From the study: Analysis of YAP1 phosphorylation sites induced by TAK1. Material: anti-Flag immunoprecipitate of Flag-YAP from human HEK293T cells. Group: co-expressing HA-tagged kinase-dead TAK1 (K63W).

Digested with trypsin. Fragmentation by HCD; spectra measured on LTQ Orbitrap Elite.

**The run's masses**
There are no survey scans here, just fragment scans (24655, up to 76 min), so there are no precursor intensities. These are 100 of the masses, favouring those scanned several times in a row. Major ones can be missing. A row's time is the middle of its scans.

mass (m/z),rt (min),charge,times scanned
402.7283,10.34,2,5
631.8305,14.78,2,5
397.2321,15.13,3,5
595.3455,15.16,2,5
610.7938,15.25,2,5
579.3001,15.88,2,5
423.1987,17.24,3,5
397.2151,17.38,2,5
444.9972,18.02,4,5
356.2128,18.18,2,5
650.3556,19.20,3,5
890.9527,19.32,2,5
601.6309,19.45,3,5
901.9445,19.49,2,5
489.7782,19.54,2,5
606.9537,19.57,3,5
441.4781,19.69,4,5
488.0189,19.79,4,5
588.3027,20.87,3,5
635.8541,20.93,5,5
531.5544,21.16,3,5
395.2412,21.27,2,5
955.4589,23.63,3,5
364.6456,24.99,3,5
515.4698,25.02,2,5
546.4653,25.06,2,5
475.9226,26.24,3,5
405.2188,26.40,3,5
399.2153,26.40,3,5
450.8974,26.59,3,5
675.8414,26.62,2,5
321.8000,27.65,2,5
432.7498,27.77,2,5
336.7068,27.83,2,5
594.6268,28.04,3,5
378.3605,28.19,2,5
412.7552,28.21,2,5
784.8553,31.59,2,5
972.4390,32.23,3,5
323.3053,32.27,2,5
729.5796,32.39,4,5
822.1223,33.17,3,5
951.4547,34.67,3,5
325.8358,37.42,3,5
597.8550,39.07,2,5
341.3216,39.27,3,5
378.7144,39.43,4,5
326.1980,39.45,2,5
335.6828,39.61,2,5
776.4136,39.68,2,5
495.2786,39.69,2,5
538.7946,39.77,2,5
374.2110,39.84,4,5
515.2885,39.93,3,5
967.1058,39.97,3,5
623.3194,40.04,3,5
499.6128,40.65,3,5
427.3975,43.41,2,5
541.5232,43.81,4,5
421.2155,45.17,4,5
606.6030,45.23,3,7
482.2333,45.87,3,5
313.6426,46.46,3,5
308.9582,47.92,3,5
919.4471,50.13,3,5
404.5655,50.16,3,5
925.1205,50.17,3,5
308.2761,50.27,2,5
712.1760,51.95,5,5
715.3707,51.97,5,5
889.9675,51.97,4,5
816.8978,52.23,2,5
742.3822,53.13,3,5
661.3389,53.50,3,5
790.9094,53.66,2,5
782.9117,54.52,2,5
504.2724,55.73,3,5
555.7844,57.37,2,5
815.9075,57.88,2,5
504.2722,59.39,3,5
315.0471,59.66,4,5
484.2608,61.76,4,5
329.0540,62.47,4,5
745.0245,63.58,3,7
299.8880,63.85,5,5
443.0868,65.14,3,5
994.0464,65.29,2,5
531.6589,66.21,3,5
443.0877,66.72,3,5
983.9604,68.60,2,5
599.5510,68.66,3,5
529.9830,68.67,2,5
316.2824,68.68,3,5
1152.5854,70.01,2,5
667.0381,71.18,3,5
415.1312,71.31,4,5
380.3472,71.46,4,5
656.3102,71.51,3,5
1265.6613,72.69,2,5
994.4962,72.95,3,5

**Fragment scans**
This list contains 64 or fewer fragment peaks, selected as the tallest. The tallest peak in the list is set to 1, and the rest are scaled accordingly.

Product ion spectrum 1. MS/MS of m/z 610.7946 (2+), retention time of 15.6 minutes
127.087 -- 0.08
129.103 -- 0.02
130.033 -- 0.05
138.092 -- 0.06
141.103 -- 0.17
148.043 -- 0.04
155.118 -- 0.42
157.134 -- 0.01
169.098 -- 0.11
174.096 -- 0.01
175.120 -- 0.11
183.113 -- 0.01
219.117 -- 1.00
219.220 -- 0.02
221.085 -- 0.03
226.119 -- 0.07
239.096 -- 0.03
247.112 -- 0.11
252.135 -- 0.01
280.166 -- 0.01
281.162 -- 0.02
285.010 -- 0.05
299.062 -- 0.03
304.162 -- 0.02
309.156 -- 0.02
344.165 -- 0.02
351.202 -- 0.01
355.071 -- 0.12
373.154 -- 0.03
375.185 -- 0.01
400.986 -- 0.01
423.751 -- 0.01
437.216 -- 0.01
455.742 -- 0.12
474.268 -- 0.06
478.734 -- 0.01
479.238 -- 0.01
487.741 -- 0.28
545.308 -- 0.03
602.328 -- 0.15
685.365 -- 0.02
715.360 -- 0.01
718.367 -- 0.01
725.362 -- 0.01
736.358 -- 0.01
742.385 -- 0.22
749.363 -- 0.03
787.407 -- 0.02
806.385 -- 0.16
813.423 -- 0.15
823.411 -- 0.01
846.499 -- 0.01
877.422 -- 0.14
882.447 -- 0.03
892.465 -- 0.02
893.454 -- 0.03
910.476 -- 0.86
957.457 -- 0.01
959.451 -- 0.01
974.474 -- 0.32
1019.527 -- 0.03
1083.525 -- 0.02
Interpretation: M[+15.9949]VPAGM[+15.9949]GAGLER
Match probability: 0.99
Peak annotations: 141.103: int PA-CO | 169.098: int PA | 175.120: y1 | 183.113: b2-CH4SO | 219.117: a2 | 226.119: int PAG | 247.112: b2 | 280.166: b3-CH4SO | 304.162: y2 | 344.165: b3 | 351.202: b4-CH4SO | 373.154: int PAGM[+15.9949] | 375.185: y7^2 | 455.742: y10-CH4SO^2 | 474.268: y4 | 478.734: y10-H2O^2 | 479.238: y10-H2O^2 M+1 | 487.741: y10^2 | 545.308: y5 | 602.328: y6 | 685.365: y7-CH4SO | 742.385: y8-CH4SO | 749.363: y7 | 806.385: y8 | 813.423: y9-CH4SO | 877.422: y9 | 910.476: y10-CH4SO | 957.457: y10-NH3 | 974.474: y10

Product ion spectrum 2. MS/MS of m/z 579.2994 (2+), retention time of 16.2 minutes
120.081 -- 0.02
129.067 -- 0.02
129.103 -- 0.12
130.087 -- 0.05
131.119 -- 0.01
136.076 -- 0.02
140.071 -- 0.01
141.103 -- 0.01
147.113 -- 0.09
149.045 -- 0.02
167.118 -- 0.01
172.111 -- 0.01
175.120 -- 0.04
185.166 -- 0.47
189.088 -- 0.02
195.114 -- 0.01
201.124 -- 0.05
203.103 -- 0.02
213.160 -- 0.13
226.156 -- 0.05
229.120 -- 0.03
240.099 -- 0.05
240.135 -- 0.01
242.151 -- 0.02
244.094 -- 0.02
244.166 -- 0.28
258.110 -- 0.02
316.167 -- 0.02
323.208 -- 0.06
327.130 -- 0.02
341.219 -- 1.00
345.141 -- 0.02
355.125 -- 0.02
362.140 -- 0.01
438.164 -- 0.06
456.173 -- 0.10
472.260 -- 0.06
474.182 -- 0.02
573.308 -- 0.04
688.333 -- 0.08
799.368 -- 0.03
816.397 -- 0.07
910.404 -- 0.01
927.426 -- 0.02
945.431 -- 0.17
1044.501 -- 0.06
Interpretation: IVEQDTMPPK
Match probability: 0.99
Peak annotations: 129.103: y1-H2O | 130.087: y1-NH3 | 147.113: y1 | 167.118: int PP-CO | 185.166: a2 | 195.114: int PP | 201.124: int VE-CO | 213.160: b2 | 226.156: y2-H2O | 229.120: int VE | 240.099: int EQ-H2O | 244.094: int QD | 244.166: y2 | 258.110: int EQ | 323.208: y3-H2O | 327.130: int QDT-H2O | 341.219: y3 | 345.141: int QDT | 472.260: y4 | 474.182: int EQDT | 573.308: y5 | 688.333: y6 | 799.368: b7-H2O | 816.397: y7 | 927.426: y8-H2O | 945.431: y8 | 1044.501: y9

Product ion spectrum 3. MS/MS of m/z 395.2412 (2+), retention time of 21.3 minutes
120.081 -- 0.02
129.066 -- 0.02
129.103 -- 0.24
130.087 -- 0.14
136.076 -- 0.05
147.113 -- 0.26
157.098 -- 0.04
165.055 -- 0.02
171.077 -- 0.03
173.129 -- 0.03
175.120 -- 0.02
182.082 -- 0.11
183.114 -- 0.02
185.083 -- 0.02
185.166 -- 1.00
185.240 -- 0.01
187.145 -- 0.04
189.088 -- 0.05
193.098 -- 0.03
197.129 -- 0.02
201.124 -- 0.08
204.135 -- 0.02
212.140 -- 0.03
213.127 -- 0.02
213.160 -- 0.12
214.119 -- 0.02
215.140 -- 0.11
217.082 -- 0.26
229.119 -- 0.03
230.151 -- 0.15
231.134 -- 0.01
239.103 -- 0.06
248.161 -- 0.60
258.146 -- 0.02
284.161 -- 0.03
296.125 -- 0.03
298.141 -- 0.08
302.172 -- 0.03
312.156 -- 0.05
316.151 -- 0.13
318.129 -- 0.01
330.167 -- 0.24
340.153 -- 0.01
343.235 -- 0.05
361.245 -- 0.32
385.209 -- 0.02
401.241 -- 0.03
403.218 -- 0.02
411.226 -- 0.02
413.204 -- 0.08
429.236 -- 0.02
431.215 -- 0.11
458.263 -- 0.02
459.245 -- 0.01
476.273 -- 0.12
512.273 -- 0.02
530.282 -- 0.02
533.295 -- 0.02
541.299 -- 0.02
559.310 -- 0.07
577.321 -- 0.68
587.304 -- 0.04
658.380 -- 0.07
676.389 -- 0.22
Interpretation: LVTDLTK
Match probability: 0.99
Peak annotations: 129.103: y1-H2O | 130.087: y1-NH3 | 147.113: y1 | 173.129: int VT-CO | 183.114: int VT-H2O | 185.166: a2 | 187.145: int LT-CO | 189.088: int TD-CO | 197.129: int LT-H2O | 201.124: int VT | 213.160: b2 | 215.140: int LT | 217.082: int TD | 229.119: int DL | 230.151: y2-H2O | 231.134: y2-NH3 | 248.161: y2 | 298.141: int VTD-H2O | 312.156: int TDL-H2O | 316.151: int VTD | 330.167: int TDL | 343.235: y3-H2O | 361.245: y3 | 401.241: a4 | 411.226: b4-H2O | 429.236: b4 | 431.215: int TDLT | 458.263: y4-H2O | 459.245: y4-NH3 | 476.273: y4 | 559.310: y5-H2O | 577.321: y5 | 658.380: y6-H2O | 676.389: y6

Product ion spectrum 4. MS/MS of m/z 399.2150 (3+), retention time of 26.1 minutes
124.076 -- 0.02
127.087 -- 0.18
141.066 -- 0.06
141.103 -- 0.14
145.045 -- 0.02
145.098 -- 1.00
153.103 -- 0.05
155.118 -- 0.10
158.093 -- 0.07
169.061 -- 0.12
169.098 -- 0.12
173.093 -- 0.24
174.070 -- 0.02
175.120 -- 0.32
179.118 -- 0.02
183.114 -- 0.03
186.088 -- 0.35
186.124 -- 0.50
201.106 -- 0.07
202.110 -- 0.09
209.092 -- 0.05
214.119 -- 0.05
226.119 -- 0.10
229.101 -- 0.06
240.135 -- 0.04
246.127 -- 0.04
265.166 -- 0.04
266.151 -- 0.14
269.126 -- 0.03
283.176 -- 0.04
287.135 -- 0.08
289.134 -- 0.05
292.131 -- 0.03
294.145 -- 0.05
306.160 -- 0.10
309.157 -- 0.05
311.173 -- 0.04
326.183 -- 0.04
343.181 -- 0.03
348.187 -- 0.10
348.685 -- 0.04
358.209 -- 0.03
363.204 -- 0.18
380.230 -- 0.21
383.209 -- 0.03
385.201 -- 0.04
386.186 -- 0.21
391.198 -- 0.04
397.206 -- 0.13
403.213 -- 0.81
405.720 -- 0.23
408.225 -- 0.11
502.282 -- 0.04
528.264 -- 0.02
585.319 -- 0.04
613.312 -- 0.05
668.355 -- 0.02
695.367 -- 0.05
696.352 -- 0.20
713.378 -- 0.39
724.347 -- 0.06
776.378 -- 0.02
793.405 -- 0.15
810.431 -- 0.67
Interpretation: TANVPQT[-18.0106]VPMR
Match probability: 0.90
Peak annotations: 145.098: a2 | 155.118: int T[-18.0106]V-CO | 158.093: y1-NH3 | 173.093: b2 | 175.120: y1 | 183.114: int T[-18.0106]V | 186.088: int AN | 186.124: int NV-CO | 201.106: int PM-CO | 202.110: y3^2 | 214.119: int NV | 226.119: int PQ | 229.101: int PM | 269.126: b3-H2O | 287.135: b3 | 289.134: y2-NH3 | 306.160: y2 | 309.157: int PQT[-18.0106] | 311.173: int NVP | 348.187: y6-H2O^2 | 385.201: y3-H2O | 386.186: y3-NH3 | 397.206: y7-NH3^2 | 403.213: y3 | 405.720: y7^2 | 408.225: int VPQT[-18.0106] | 502.282: y4 | 585.319: y5 | 695.367: y6-H2O | 696.352: y6-NH3 | 713.378: y6 | 810.431: y7

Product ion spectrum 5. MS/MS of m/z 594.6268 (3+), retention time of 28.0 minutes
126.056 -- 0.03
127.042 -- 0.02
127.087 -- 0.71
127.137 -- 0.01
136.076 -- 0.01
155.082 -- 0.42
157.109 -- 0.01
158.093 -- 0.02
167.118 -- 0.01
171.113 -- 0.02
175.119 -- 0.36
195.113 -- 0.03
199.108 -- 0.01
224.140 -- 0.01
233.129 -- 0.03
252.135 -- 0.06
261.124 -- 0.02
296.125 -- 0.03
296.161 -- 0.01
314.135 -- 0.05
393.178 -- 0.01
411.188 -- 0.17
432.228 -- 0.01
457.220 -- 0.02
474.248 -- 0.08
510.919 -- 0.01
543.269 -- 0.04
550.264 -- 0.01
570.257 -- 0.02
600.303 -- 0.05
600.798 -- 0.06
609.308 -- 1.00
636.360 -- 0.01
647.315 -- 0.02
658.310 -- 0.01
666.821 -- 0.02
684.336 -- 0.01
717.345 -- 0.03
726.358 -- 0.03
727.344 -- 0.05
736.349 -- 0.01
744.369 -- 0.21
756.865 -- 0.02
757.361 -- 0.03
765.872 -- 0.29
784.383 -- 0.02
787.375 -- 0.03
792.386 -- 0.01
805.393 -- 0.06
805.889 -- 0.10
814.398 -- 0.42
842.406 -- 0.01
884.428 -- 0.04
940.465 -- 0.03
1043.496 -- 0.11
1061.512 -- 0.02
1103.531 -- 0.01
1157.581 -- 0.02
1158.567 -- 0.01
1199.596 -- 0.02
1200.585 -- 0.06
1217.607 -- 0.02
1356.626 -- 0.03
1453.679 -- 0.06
Interpretation: GPPPTDPYGRPPPYDR
Match probability: 0.99
Peak annotations: 127.087: a2 | 136.076: immonium Y | 155.082: b2 | 157.109: y1-H2O | 158.093: y1-NH3 | 167.118: int PP-CO | 171.113: int PT-CO | 175.119: y1 | 195.113: int PP | 199.108: int PT | 224.140: a3 | 233.129: int PY-CO | 252.135: b3 | 261.124: int PY | 296.125: int PTD-H2O | 296.161: int PPT | 314.135: int PTD | 411.188: int PPTD | 432.228: b5-H2O | 474.248: int PYGR | 510.919: y13^3 | 543.269: y14^3 | 550.264: y4 | 570.257: int PPPYD | 600.303: y10-H2O^2 | 600.798: y10-NH3^2 | 609.308: y10^2 | 647.315: y5 | 658.310: y11-NH3^2 | 666.821: y11^2 | 717.345: y12^2 | 726.358: y6-H2O | 727.344: y6-NH3 | 744.369: y6 | 756.865: y13-H2O^2 | 757.361: y13-NH3^2 | 765.872: y13^2 | 805.393: y14-H2O^2 | 805.889: y14-NH3^2 | 814.398: y14^2 | 940.465: y8-NH3 | 1103.531: y9-NH3 | 1199.596: y10-H2O | 1200.585: y10-NH3 | 1217.607: y10

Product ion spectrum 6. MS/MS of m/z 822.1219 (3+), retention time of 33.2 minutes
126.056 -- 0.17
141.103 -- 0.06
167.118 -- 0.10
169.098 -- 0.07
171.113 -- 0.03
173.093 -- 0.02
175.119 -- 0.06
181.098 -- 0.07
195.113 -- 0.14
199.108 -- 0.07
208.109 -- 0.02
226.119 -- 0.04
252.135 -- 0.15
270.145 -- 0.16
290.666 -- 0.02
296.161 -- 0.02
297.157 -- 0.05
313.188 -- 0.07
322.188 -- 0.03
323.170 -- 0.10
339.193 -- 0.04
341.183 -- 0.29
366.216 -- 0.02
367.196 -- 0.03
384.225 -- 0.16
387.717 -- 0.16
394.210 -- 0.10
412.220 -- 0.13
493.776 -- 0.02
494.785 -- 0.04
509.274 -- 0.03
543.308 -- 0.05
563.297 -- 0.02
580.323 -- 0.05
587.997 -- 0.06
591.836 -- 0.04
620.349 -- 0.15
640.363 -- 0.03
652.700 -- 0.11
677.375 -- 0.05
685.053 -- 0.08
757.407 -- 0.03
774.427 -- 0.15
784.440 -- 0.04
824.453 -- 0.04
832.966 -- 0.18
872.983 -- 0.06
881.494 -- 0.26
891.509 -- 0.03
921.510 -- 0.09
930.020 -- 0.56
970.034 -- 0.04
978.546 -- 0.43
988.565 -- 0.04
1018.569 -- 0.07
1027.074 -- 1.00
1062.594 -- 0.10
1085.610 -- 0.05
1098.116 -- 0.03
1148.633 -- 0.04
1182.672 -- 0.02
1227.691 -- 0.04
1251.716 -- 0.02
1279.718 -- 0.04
Interpretation: APTAAPPPPPPSRPSVAVPPPPPNR
Match probability: 0.99
Peak annotations: 141.103: a2 | 167.118: int PP-CO | 169.098: b2 | 171.113: int VA | 173.093: int TA | 175.119: y1 | 181.098: int PT-H2O | 195.113: int PP | 199.108: int PT | 252.135: b3-H2O | 270.145: b3 | 290.666: y5^2 | 313.188: a4 | 323.170: b4-H2O | 339.193: y6^2 | 341.183: b4 | 384.225: a5 | 387.717: y7^2 | 394.210: b5-H2O | 412.220: b5 | 509.274: b6 | 563.297: y5-NH3 | 580.323: y5 | 677.375: y6 | 757.407: y7-NH3 | 774.427: y7 | 784.440: y15^2 | 824.453: y16-NH3^2 | 832.966: y16^2 | 872.983: y17-NH3^2 | 881.494: y17^2 | 921.510: y18-NH3^2 | 930.020: y18^2 | 970.034: y19-NH3^2 | 978.546: y19^2 | 1018.569: y20-NH3^2 | 1027.074: y20^2 | 1062.594: y21^2 | 1098.116: y22^2 | 1148.633: y23^2 | 1227.691: y12

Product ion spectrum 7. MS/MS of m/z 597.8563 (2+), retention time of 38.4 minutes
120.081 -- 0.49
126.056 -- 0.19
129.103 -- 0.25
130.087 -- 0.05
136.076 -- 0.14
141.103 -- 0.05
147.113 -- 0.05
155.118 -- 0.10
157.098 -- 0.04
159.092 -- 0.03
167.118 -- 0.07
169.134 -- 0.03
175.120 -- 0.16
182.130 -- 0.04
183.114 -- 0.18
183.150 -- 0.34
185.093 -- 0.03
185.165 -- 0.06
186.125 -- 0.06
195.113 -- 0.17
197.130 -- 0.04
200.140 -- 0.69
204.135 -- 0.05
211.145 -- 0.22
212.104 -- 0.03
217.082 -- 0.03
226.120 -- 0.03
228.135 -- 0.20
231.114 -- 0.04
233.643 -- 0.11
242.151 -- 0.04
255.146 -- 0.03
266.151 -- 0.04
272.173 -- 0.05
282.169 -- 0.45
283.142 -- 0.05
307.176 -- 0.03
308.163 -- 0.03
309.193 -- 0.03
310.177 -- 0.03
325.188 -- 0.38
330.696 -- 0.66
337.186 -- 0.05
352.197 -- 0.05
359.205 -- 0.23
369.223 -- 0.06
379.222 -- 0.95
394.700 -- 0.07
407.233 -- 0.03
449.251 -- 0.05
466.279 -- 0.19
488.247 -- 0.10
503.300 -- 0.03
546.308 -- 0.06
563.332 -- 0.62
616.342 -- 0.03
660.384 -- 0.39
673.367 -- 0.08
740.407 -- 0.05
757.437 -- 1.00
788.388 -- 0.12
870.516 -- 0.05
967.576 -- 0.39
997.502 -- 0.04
Interpretation: NLPLPPPPPPR
Match probability: 0.99
Peak annotations: 167.118: int PP-CO | 175.120: y1 | 183.150: int LP-CO | 195.113: int PP | 200.140: a2 | 211.145: int LP | 228.135: b2 | 255.146: y2-NH3 | 272.173: y2 | 282.169: y5^2 | 307.176: b3-H2O | 308.163: b3-NH3 | 325.188: b3 | 330.696: y6^2 | 352.197: y3-NH3 | 369.223: y3 | 379.222: y7^2 | 449.251: y4-NH3 | 466.279: y4 | 546.308: y5-NH3 | 563.332: y5 | 660.384: y6 | 740.407: y7-NH3 | 757.437: y7 | 870.516: y8 | 967.576: y9

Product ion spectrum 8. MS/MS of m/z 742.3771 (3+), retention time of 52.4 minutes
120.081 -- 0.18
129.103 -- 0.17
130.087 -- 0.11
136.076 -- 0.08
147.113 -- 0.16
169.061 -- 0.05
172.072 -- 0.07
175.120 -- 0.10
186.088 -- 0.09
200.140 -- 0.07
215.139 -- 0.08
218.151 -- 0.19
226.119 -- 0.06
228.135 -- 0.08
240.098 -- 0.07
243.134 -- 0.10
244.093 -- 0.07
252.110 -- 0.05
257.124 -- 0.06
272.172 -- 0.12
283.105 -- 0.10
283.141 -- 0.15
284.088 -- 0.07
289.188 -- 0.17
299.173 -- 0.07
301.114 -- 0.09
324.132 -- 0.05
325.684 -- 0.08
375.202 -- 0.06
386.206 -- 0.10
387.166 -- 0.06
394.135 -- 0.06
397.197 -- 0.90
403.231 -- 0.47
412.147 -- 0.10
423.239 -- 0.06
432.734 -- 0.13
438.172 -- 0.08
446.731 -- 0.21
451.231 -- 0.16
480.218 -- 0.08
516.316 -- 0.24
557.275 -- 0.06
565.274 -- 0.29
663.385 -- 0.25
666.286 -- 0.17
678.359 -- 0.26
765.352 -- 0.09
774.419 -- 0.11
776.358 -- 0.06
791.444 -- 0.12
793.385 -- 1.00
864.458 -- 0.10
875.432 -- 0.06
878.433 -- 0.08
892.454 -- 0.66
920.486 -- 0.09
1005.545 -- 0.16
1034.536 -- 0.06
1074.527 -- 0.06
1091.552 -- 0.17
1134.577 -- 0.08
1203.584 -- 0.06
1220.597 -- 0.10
Interpretation: LGEHNIEVLEGNEQFINAAK
Match probability: 0.90
Peak annotations: 120.081: immonium F | 129.103: y1-H2O | 130.087: y1-NH3 | 147.113: y1 | 172.072: int GN | 186.088: int NA | 200.140: y2-H2O | 215.139: int IE-CO | 218.151: y2 | 228.135: int NI | 243.134: int IE | 244.093: int NE | 252.110: int HN | 257.124: int NAA | 283.105: int EGN-H2O | 289.188: y3 | 299.173: int INA | 301.114: int EGN | 324.132: int GEH | 375.202: int FIN | 386.206: y4-NH3 | 397.197: b7^2 | 403.231: y4 | 438.172: int GEHN | 446.731: b8^2 | 516.316: y5 | 663.385: y6 | 774.419: y7-NH3 | 776.358: b7-NH3 | 791.444: y7 | 793.385: b7 | 864.458: a8 | 875.432: b8-NH3 | 892.454: b8 | 920.486: y8 | 1005.545: b9 | 1034.536: y9 | 1074.527: y10-NH3 | 1091.552: y10 | 1134.577: b10 | 1220.597: y11

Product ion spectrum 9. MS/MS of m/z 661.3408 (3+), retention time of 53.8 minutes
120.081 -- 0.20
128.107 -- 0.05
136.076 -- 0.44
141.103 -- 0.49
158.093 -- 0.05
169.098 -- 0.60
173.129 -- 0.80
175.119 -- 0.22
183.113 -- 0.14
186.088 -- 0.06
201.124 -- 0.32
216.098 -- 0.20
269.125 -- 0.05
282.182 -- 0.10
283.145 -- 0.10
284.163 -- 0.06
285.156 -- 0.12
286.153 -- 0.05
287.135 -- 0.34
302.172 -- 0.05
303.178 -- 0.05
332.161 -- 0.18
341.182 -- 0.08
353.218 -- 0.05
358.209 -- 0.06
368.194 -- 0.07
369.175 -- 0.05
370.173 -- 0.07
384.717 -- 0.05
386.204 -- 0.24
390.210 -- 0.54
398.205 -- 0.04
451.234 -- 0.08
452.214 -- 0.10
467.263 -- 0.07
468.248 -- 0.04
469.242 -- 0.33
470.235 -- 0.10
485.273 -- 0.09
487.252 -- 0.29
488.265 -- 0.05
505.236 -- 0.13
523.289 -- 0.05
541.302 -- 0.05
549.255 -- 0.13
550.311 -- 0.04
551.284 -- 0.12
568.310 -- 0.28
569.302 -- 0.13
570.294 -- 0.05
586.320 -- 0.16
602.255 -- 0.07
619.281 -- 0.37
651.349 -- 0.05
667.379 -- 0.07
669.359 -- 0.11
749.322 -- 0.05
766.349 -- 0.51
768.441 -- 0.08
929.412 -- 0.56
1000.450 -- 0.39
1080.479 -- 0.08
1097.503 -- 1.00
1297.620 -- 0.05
Interpretation: TVTNAVVTVPAYFNDSQR
Match probability: 0.99
Peak annotations: 120.081: immonium F | 136.076: immonium Y | 141.103: int PA-CO | 158.093: y1-NH3 | 169.098: int PA | 173.129: a2 | 175.119: y1 | 183.113: b2-H2O | 186.088: int NA | 201.124: b2 | 216.098: int TN | 269.125: int TNA-H2O | 284.163: b3-H2O | 285.156: int NAV | 286.153: y2-NH3 | 287.135: int TNA | 302.172: b3 | 303.178: y2 | 332.161: int PAY | 386.204: int VTNA | 390.210: y3 | 398.205: b4-H2O | 469.242: b5-H2O | 487.252: b5 | 505.236: y4 | 549.255: y9^2 | 568.310: b6-H2O | 586.320: b6 | 602.255: y5-NH3 | 619.281: y5 | 667.379: b7-H2O | 749.322: y6-NH3 | 766.349: y6 | 929.412: y7 | 1000.450: y8 | 1080.479: y9-NH3 | 1097.503: y9 | 1297.620: y11

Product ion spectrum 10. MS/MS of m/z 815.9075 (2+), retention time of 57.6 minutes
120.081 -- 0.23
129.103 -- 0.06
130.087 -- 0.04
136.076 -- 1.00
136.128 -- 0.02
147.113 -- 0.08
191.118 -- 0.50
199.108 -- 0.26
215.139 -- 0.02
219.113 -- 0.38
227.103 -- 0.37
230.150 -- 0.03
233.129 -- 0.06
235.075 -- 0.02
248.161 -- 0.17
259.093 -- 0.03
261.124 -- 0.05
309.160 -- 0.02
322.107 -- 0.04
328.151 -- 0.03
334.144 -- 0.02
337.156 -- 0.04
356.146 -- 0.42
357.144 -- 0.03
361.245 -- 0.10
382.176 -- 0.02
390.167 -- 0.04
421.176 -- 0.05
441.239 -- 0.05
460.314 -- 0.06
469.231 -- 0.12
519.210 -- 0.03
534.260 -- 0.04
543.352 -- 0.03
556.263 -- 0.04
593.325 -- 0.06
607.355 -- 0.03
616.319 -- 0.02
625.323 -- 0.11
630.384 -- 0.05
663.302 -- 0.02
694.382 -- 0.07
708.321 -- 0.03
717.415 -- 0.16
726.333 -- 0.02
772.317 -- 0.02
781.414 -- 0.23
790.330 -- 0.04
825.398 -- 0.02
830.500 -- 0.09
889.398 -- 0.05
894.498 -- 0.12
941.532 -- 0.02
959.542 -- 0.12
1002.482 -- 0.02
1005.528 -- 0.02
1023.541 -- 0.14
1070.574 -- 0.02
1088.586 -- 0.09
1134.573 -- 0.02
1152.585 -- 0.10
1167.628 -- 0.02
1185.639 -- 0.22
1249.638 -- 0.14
Interpretation: AFYPEEISSM[+15.9949]VLTK
Match probability: 0.99
Peak annotations: 120.081: immonium F | 129.103: y1-H2O | 130.087: y1-NH3 | 136.076: immonium Y | 147.113: y1 | 191.118: a2 | 199.108: int PE-CO | 215.139: int LT | 219.113: b2 | 227.103: int PE | 230.150: y2-H2O | 233.129: int YP-CO | 235.075: int SM[+15.9949] | 248.161: y2 | 259.093: int EE | 261.124: int YP | 322.107: int SSM[+15.9949] | 334.144: int SM[+15.9949]V | 356.146: int PEE | 361.245: y3 | 382.176: b3 | 390.167: int YPE | 421.176: int SSM[+15.9949]V | 460.314: y4 | 469.231: int PEEI | 519.210: int YPEE | 543.352: y5-CH4SO | 556.263: int PEEIS | 593.325: y11-CH4SO^2 | 607.355: y5 | 616.319: y11-H2O^2 | 625.323: y11^2 | 630.384: y6-CH4SO | 694.382: y6 | 717.415: y7-CH4SO | 781.414: y7 | 830.500: y8-CH4SO | 894.498: y8 | 959.542: y9-CH4SO | 1005.528: y9-H2O | 1023.541: y9 | 1088.586: y10-CH4SO | 1134.573: y10-H2O | 1152.585: y10 | 1185.639: y11-CH4SO | 1249.638: y11

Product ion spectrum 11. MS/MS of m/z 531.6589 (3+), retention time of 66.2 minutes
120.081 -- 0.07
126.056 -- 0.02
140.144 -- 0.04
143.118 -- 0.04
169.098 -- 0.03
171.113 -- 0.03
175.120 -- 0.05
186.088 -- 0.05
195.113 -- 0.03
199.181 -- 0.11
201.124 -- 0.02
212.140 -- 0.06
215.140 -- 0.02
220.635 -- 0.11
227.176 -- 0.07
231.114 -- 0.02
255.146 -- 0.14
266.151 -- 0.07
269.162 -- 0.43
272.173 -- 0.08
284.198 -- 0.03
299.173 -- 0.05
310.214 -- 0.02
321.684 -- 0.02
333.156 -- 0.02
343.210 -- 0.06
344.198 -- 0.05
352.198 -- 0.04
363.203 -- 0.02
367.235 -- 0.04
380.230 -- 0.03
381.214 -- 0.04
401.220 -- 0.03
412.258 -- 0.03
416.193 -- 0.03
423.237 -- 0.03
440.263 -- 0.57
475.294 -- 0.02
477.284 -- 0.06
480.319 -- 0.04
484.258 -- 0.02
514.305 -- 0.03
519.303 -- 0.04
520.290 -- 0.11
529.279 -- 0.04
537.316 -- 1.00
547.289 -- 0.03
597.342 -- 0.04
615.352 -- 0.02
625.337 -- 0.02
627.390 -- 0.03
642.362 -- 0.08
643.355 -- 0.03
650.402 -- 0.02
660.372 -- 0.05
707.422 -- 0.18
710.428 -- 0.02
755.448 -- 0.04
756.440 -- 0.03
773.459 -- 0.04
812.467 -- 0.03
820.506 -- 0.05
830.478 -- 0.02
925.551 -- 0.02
Interpretation: LLGQFTLIGIPPAPR
Match probability: 0.99
Peak annotations: 120.081: immonium F | 143.118: int LG-CO | 169.098: int PA | 171.113: int LG | 175.120: y1 | 186.088: int GQ | 195.113: int PP | 199.181: a2 | 215.140: int TL | 220.635: y4^2 | 227.176: b2 | 255.146: y2-NH3 | 266.151: int PPA | 269.162: y5^2 | 272.173: y2 | 284.198: b3 | 299.173: int LGQ | 333.156: int GQF | 343.210: y3 | 363.203: int PPAP | 412.258: b4 | 423.237: y4-NH3 | 440.263: y4 | 475.294: int FTLI | 520.290: y5-NH3 | 537.316: y5 | 642.362: b6-H2O | 650.402: y6 | 660.372: b6 | 707.422: y7 | 755.448: b7-H2O | 773.459: b7 | 820.506: y8 | 925.551: b9-H2O

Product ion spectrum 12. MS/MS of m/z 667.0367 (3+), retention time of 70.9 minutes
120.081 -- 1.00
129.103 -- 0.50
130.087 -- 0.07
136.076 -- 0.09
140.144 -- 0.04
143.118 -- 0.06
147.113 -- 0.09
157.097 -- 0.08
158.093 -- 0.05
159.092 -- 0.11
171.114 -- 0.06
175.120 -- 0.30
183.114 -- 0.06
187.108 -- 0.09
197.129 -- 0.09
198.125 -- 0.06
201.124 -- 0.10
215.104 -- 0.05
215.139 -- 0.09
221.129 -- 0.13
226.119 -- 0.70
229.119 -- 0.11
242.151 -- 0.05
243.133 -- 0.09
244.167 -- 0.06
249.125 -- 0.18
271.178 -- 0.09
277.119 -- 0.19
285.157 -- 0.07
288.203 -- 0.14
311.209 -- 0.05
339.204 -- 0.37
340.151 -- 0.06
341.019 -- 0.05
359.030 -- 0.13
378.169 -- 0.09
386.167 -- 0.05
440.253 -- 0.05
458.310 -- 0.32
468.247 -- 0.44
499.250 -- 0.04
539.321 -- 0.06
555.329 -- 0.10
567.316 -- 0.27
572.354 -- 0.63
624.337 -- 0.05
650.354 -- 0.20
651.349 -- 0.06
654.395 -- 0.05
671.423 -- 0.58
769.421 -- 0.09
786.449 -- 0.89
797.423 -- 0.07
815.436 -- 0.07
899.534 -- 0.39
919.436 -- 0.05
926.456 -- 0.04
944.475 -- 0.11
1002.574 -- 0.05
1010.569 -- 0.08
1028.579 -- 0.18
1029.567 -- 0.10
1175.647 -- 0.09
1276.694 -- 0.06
Interpretation: GVPQIEVTFEIDVNGILR
Match probability: 0.99
Peak annotations: 120.081: immonium F | 129.103: a2 | 143.118: int GI-CO | 157.097: b2 | 158.093: y1-NH3 | 171.114: int GI | 175.120: y1 | 183.114: int VT-H2O | 187.108: int DV-CO | 197.129: int VP | 198.125: int PQ-CO | 201.124: int VT | 215.104: int DV | 215.139: int IE-CO | 221.129: int TF-CO | 226.119: int PQ | 229.119: int EV | 242.151: int QI | 243.133: int IE | 249.125: int TF | 271.178: y2-NH3 | 277.119: int FE | 285.157: int NGI | 288.203: y2 | 339.204: int PQI | 378.169: int TFE | 386.167: int DVNG | 458.310: y4 | 468.247: int PQIE | 555.329: y5-NH3 | 567.316: int PQIEV | 572.354: y5 | 624.337: b6 | 654.395: y6-NH3 | 671.423: y6 | 769.421: y7-NH3 | 786.449: y7 | 899.534: y8 | 1010.569: y9-H2O | 1028.579: y9 | 1175.647: y10 | 1276.694: y11

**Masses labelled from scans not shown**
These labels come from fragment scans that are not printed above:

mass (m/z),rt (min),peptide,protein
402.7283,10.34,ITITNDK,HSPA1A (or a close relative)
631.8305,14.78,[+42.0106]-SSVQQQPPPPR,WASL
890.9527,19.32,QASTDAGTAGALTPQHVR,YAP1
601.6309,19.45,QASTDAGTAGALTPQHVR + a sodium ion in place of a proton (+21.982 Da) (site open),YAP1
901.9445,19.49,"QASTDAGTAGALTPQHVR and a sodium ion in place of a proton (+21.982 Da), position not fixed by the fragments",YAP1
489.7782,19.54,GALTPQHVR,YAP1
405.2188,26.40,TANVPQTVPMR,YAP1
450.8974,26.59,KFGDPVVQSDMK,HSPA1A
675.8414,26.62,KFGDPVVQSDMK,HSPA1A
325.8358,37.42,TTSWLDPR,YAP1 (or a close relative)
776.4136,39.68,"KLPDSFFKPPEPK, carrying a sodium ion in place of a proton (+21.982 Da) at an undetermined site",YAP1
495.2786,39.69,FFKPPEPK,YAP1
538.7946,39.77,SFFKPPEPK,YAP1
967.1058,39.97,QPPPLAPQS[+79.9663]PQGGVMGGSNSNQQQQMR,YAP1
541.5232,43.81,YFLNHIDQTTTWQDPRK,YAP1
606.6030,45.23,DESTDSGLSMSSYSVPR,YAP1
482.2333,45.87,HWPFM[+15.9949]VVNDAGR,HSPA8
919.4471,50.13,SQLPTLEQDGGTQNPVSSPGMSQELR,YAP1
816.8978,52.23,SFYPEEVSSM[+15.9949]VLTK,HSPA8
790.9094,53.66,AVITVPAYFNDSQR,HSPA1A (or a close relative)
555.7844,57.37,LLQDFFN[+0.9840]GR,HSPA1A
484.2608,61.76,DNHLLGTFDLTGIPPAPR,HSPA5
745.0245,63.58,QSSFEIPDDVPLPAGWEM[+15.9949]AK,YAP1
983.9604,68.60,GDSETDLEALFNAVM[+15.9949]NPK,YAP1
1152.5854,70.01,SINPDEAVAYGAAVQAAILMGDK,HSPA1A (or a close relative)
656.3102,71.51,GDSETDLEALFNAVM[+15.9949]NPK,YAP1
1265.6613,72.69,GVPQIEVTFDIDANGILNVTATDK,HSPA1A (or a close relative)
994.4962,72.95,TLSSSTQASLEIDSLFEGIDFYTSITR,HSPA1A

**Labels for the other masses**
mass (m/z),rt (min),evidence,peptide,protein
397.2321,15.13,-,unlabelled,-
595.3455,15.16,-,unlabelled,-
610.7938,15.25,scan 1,M[+15.9949]VPAGM[+15.9949]GAGLER,HNRNPM
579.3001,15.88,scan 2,IVEQDTMPPK,DDX3X (or a close relative)
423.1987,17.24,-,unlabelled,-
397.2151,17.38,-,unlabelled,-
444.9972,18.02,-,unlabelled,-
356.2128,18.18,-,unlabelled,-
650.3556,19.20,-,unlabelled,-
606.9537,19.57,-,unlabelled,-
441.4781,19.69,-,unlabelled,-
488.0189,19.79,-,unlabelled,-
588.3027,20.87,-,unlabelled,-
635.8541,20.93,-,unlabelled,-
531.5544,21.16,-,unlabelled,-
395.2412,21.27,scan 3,LVTDLTK,"ALB of Bos taurus, a contaminant"
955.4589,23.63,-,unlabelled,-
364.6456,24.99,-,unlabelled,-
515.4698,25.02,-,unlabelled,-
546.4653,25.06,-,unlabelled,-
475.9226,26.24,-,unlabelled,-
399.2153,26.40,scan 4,TANVPQT[-18.0106]VPMR,YAP1
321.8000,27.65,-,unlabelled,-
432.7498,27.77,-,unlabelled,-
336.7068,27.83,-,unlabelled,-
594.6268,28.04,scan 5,GPPPTDPYGRPPPYDR,CPSF6
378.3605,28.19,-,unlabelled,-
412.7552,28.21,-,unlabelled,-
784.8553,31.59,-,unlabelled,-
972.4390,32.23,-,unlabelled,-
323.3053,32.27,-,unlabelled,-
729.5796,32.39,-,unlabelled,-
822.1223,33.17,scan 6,APTAAPPPPPPSRPSVAVPPPPPNR,WASL
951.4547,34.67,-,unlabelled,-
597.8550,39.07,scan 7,NLPLPPPPPPR,HNRNPK
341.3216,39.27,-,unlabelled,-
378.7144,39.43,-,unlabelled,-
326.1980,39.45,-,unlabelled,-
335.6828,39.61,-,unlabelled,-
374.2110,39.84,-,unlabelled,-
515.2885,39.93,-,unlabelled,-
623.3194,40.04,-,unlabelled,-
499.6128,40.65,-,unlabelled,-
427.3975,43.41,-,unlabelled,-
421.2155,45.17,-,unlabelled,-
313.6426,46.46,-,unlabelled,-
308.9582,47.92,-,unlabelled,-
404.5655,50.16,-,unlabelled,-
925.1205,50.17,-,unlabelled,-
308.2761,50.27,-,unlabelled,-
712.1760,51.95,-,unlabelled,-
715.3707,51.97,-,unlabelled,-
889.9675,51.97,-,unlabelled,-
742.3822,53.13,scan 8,LGEHNIEVLEGNEQFINAAK,PRSS1 (or a close relative)
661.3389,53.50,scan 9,TVTNAVVTVPAYFNDSQR,HSPA8
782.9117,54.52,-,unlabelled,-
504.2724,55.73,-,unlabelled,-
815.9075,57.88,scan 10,AFYPEEISSM[+15.9949]VLTK,HSPA1A (or a close relative)
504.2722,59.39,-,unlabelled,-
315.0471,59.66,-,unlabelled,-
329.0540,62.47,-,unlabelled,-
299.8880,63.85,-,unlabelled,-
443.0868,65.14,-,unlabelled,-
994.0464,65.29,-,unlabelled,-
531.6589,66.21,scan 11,LLGQFTLIGIPPAPR,HSPA9
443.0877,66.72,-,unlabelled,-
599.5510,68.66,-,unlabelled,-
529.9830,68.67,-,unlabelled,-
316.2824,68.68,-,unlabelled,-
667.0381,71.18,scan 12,GVPQIEVTFEIDVNGILR,HSPA5
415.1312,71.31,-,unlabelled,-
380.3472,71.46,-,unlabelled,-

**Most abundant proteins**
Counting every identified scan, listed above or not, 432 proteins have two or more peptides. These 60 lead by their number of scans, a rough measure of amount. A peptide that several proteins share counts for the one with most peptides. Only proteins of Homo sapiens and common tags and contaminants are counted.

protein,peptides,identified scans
"Transcriptional coactivator YAP1 (YAP1, P46937)",196,1607
"Heat shock 70 kDa protein 1A (HSPA1A, P0DMV8)",109,538
"Heat shock cognate 71 kDa protein (HSPA8, P11142)",62,338
"Ras GTPase-activating protein-binding protein 1 (G3BP1, Q13283)",40,224
"Heterogeneous nuclear ribonucleoprotein M (HNRNPM, P52272)",49,190
"Endoplasmic reticulum chaperone BiP (HSPA5, P11021)",48,184
"Stress-70 protein, mitochondrial (HSPA9, P38646)",50,171
"Polyadenylate-binding protein 1 (PABPC1, P11940)",52,153
"Trypsin (P00761, Sus scrofa), a common contaminant",34,125
"Keratin, type II cytoskeletal 1 (KRT1, P04264), a common contaminant",42,113
"Keratin, type I cytoskeletal 10 (KRT10, P13645), a common contaminant",37,101
"Albumin (ALB, P02769, Bos taurus), a common contaminant",30,100
"RNA-binding protein FXR1 (FXR1, P51114)",37,99
"Probable ATP-dependent RNA helicase DDX5 (DDX5, P17844)",40,98
"Keratin, type II cytoskeletal 2 epidermal (KRT2, P35908), a common contaminant",53,93
"Insulin-like growth factor 2 mRNA-binding protein 1 (IGF2BP1, Q9NZI8)",35,91
"GTP-binding protein 4 (GTPBP4, Q9BZE4)",40,79
"ATP-dependent RNA helicase DDX3X (DDX3X, O00571)",30,70
"Protein PALS1 (PALS1, Q8N3R9)",38,67
"RNA-binding protein 14 (RBM14, Q96PK6)",30,67
"Keratin, type I cytoskeletal 9 (KRT9, P35527), a common contaminant",28,67
"Lamina-associated polypeptide 2, isoform alpha (TMPO, P42166)",31,62
"Angiomotin-like protein 2 (AMOTL2, Q9Y2J4)",29,62
"Actin nucleation-promoting factor WASL (WASL, O00401)",22,60
"Cleavage and polyadenylation specificity factor subunit 6 (CPSF6, Q16630)",14,59
"Tyrosine-protein phosphatase non-receptor type 14 (PTPN14, Q15678)",40,58
"X-ray repair cross-complementing protein 6 (XRCC6, P12956)",33,58
"Polyadenylate-binding protein 4 (PABPC4, Q13310)",26,58
"Probable ATP-dependent RNA helicase DDX17 (DDX17, Q92841)",26,57
"Ribosomal L1 domain-containing protein 1 (RSL1D1, O76021)",25,51
"Nucleolin (NCL, P19338)",29,49
"ATP-binding cassette sub-family F member 2 (ABCF2, Q9UG63)",24,46
"Insulin-like growth factor 2 mRNA-binding protein 2 (IGF2BP2, Q9Y6M1)",22,46
"Heterogeneous nuclear ribonucleoprotein K (HNRNPK, P61978)",17,46
"Pumilio homolog 3 (PUM3, Q15397)",26,45
"Merlin (NF2, P35240)",32,44
"Ezrin (EZR, P15311)",22,44
"Insulin-like growth factor 2 mRNA-binding protein 3 (IGF2BP3, O00425)",20,42
"Signal recognition particle subunit SRP68 (SRP68, Q9UHB9)",28,41
"Arginine--tRNA ligase, cytoplasmic (RARS1, P54136)",27,41
"Guanine nucleotide-binding protein-like 3 (GNL3, Q9BVP2)",23,40
"Ras GTPase-activating protein-binding protein 2 (G3BP2, Q9UN86)",21,39
"Fragile X messenger ribonucleoprotein 1 (FMR1, Q06787)",20,39
"Heterogeneous nuclear ribonucleoprotein Q (SYNCRIP, O60506)",22,38
"Lysine--tRNA ligase (KARS1, Q15046)",21,38
"RNA-binding protein 39 (RBM39, Q14498)",22,35
"Eukaryotic translation initiation factor 3 subunit L (EIF3L, Q9Y262)",22,33
"ATP-dependent RNA helicase A (DHX9, Q08211)",23,32
"Protein LYRIC (MTDH, Q86UE4)",20,31
"Signal recognition particle subunit SRP72 (SRP72, O76094)",20,31
"Myb-binding protein 1A (MYBBP1A, Q9BQG0)",25,30
"Plastin-3 (PLS3, P13797)",23,30
"FMR1-interacting protein NUFIP2 (NUFIP2, Q7Z417)",19,30
"Keratin, type II cytoskeletal 5 (KRT5, P13647), a common contaminant",22,28
"Nucleolar protein 56 (NOP56, O00567)",19,28
"Heterogeneous nuclear ribonucleoprotein R (HNRNPR, O43390)",16,28
"Dolichyl-diphosphooligosaccharide--protein glycosyltransferase subunit 1 (RPN1, P04843)",23,26
"ATP-dependent DNA helicase DDX31 (DDX31, Q9H8H2)",21,26
"T-complex protein 1 subunit gamma (CCT3, P49368)",20,26
"Probable ATP-dependent RNA helicase DDX41 (DDX41, Q9UJV9)",20,26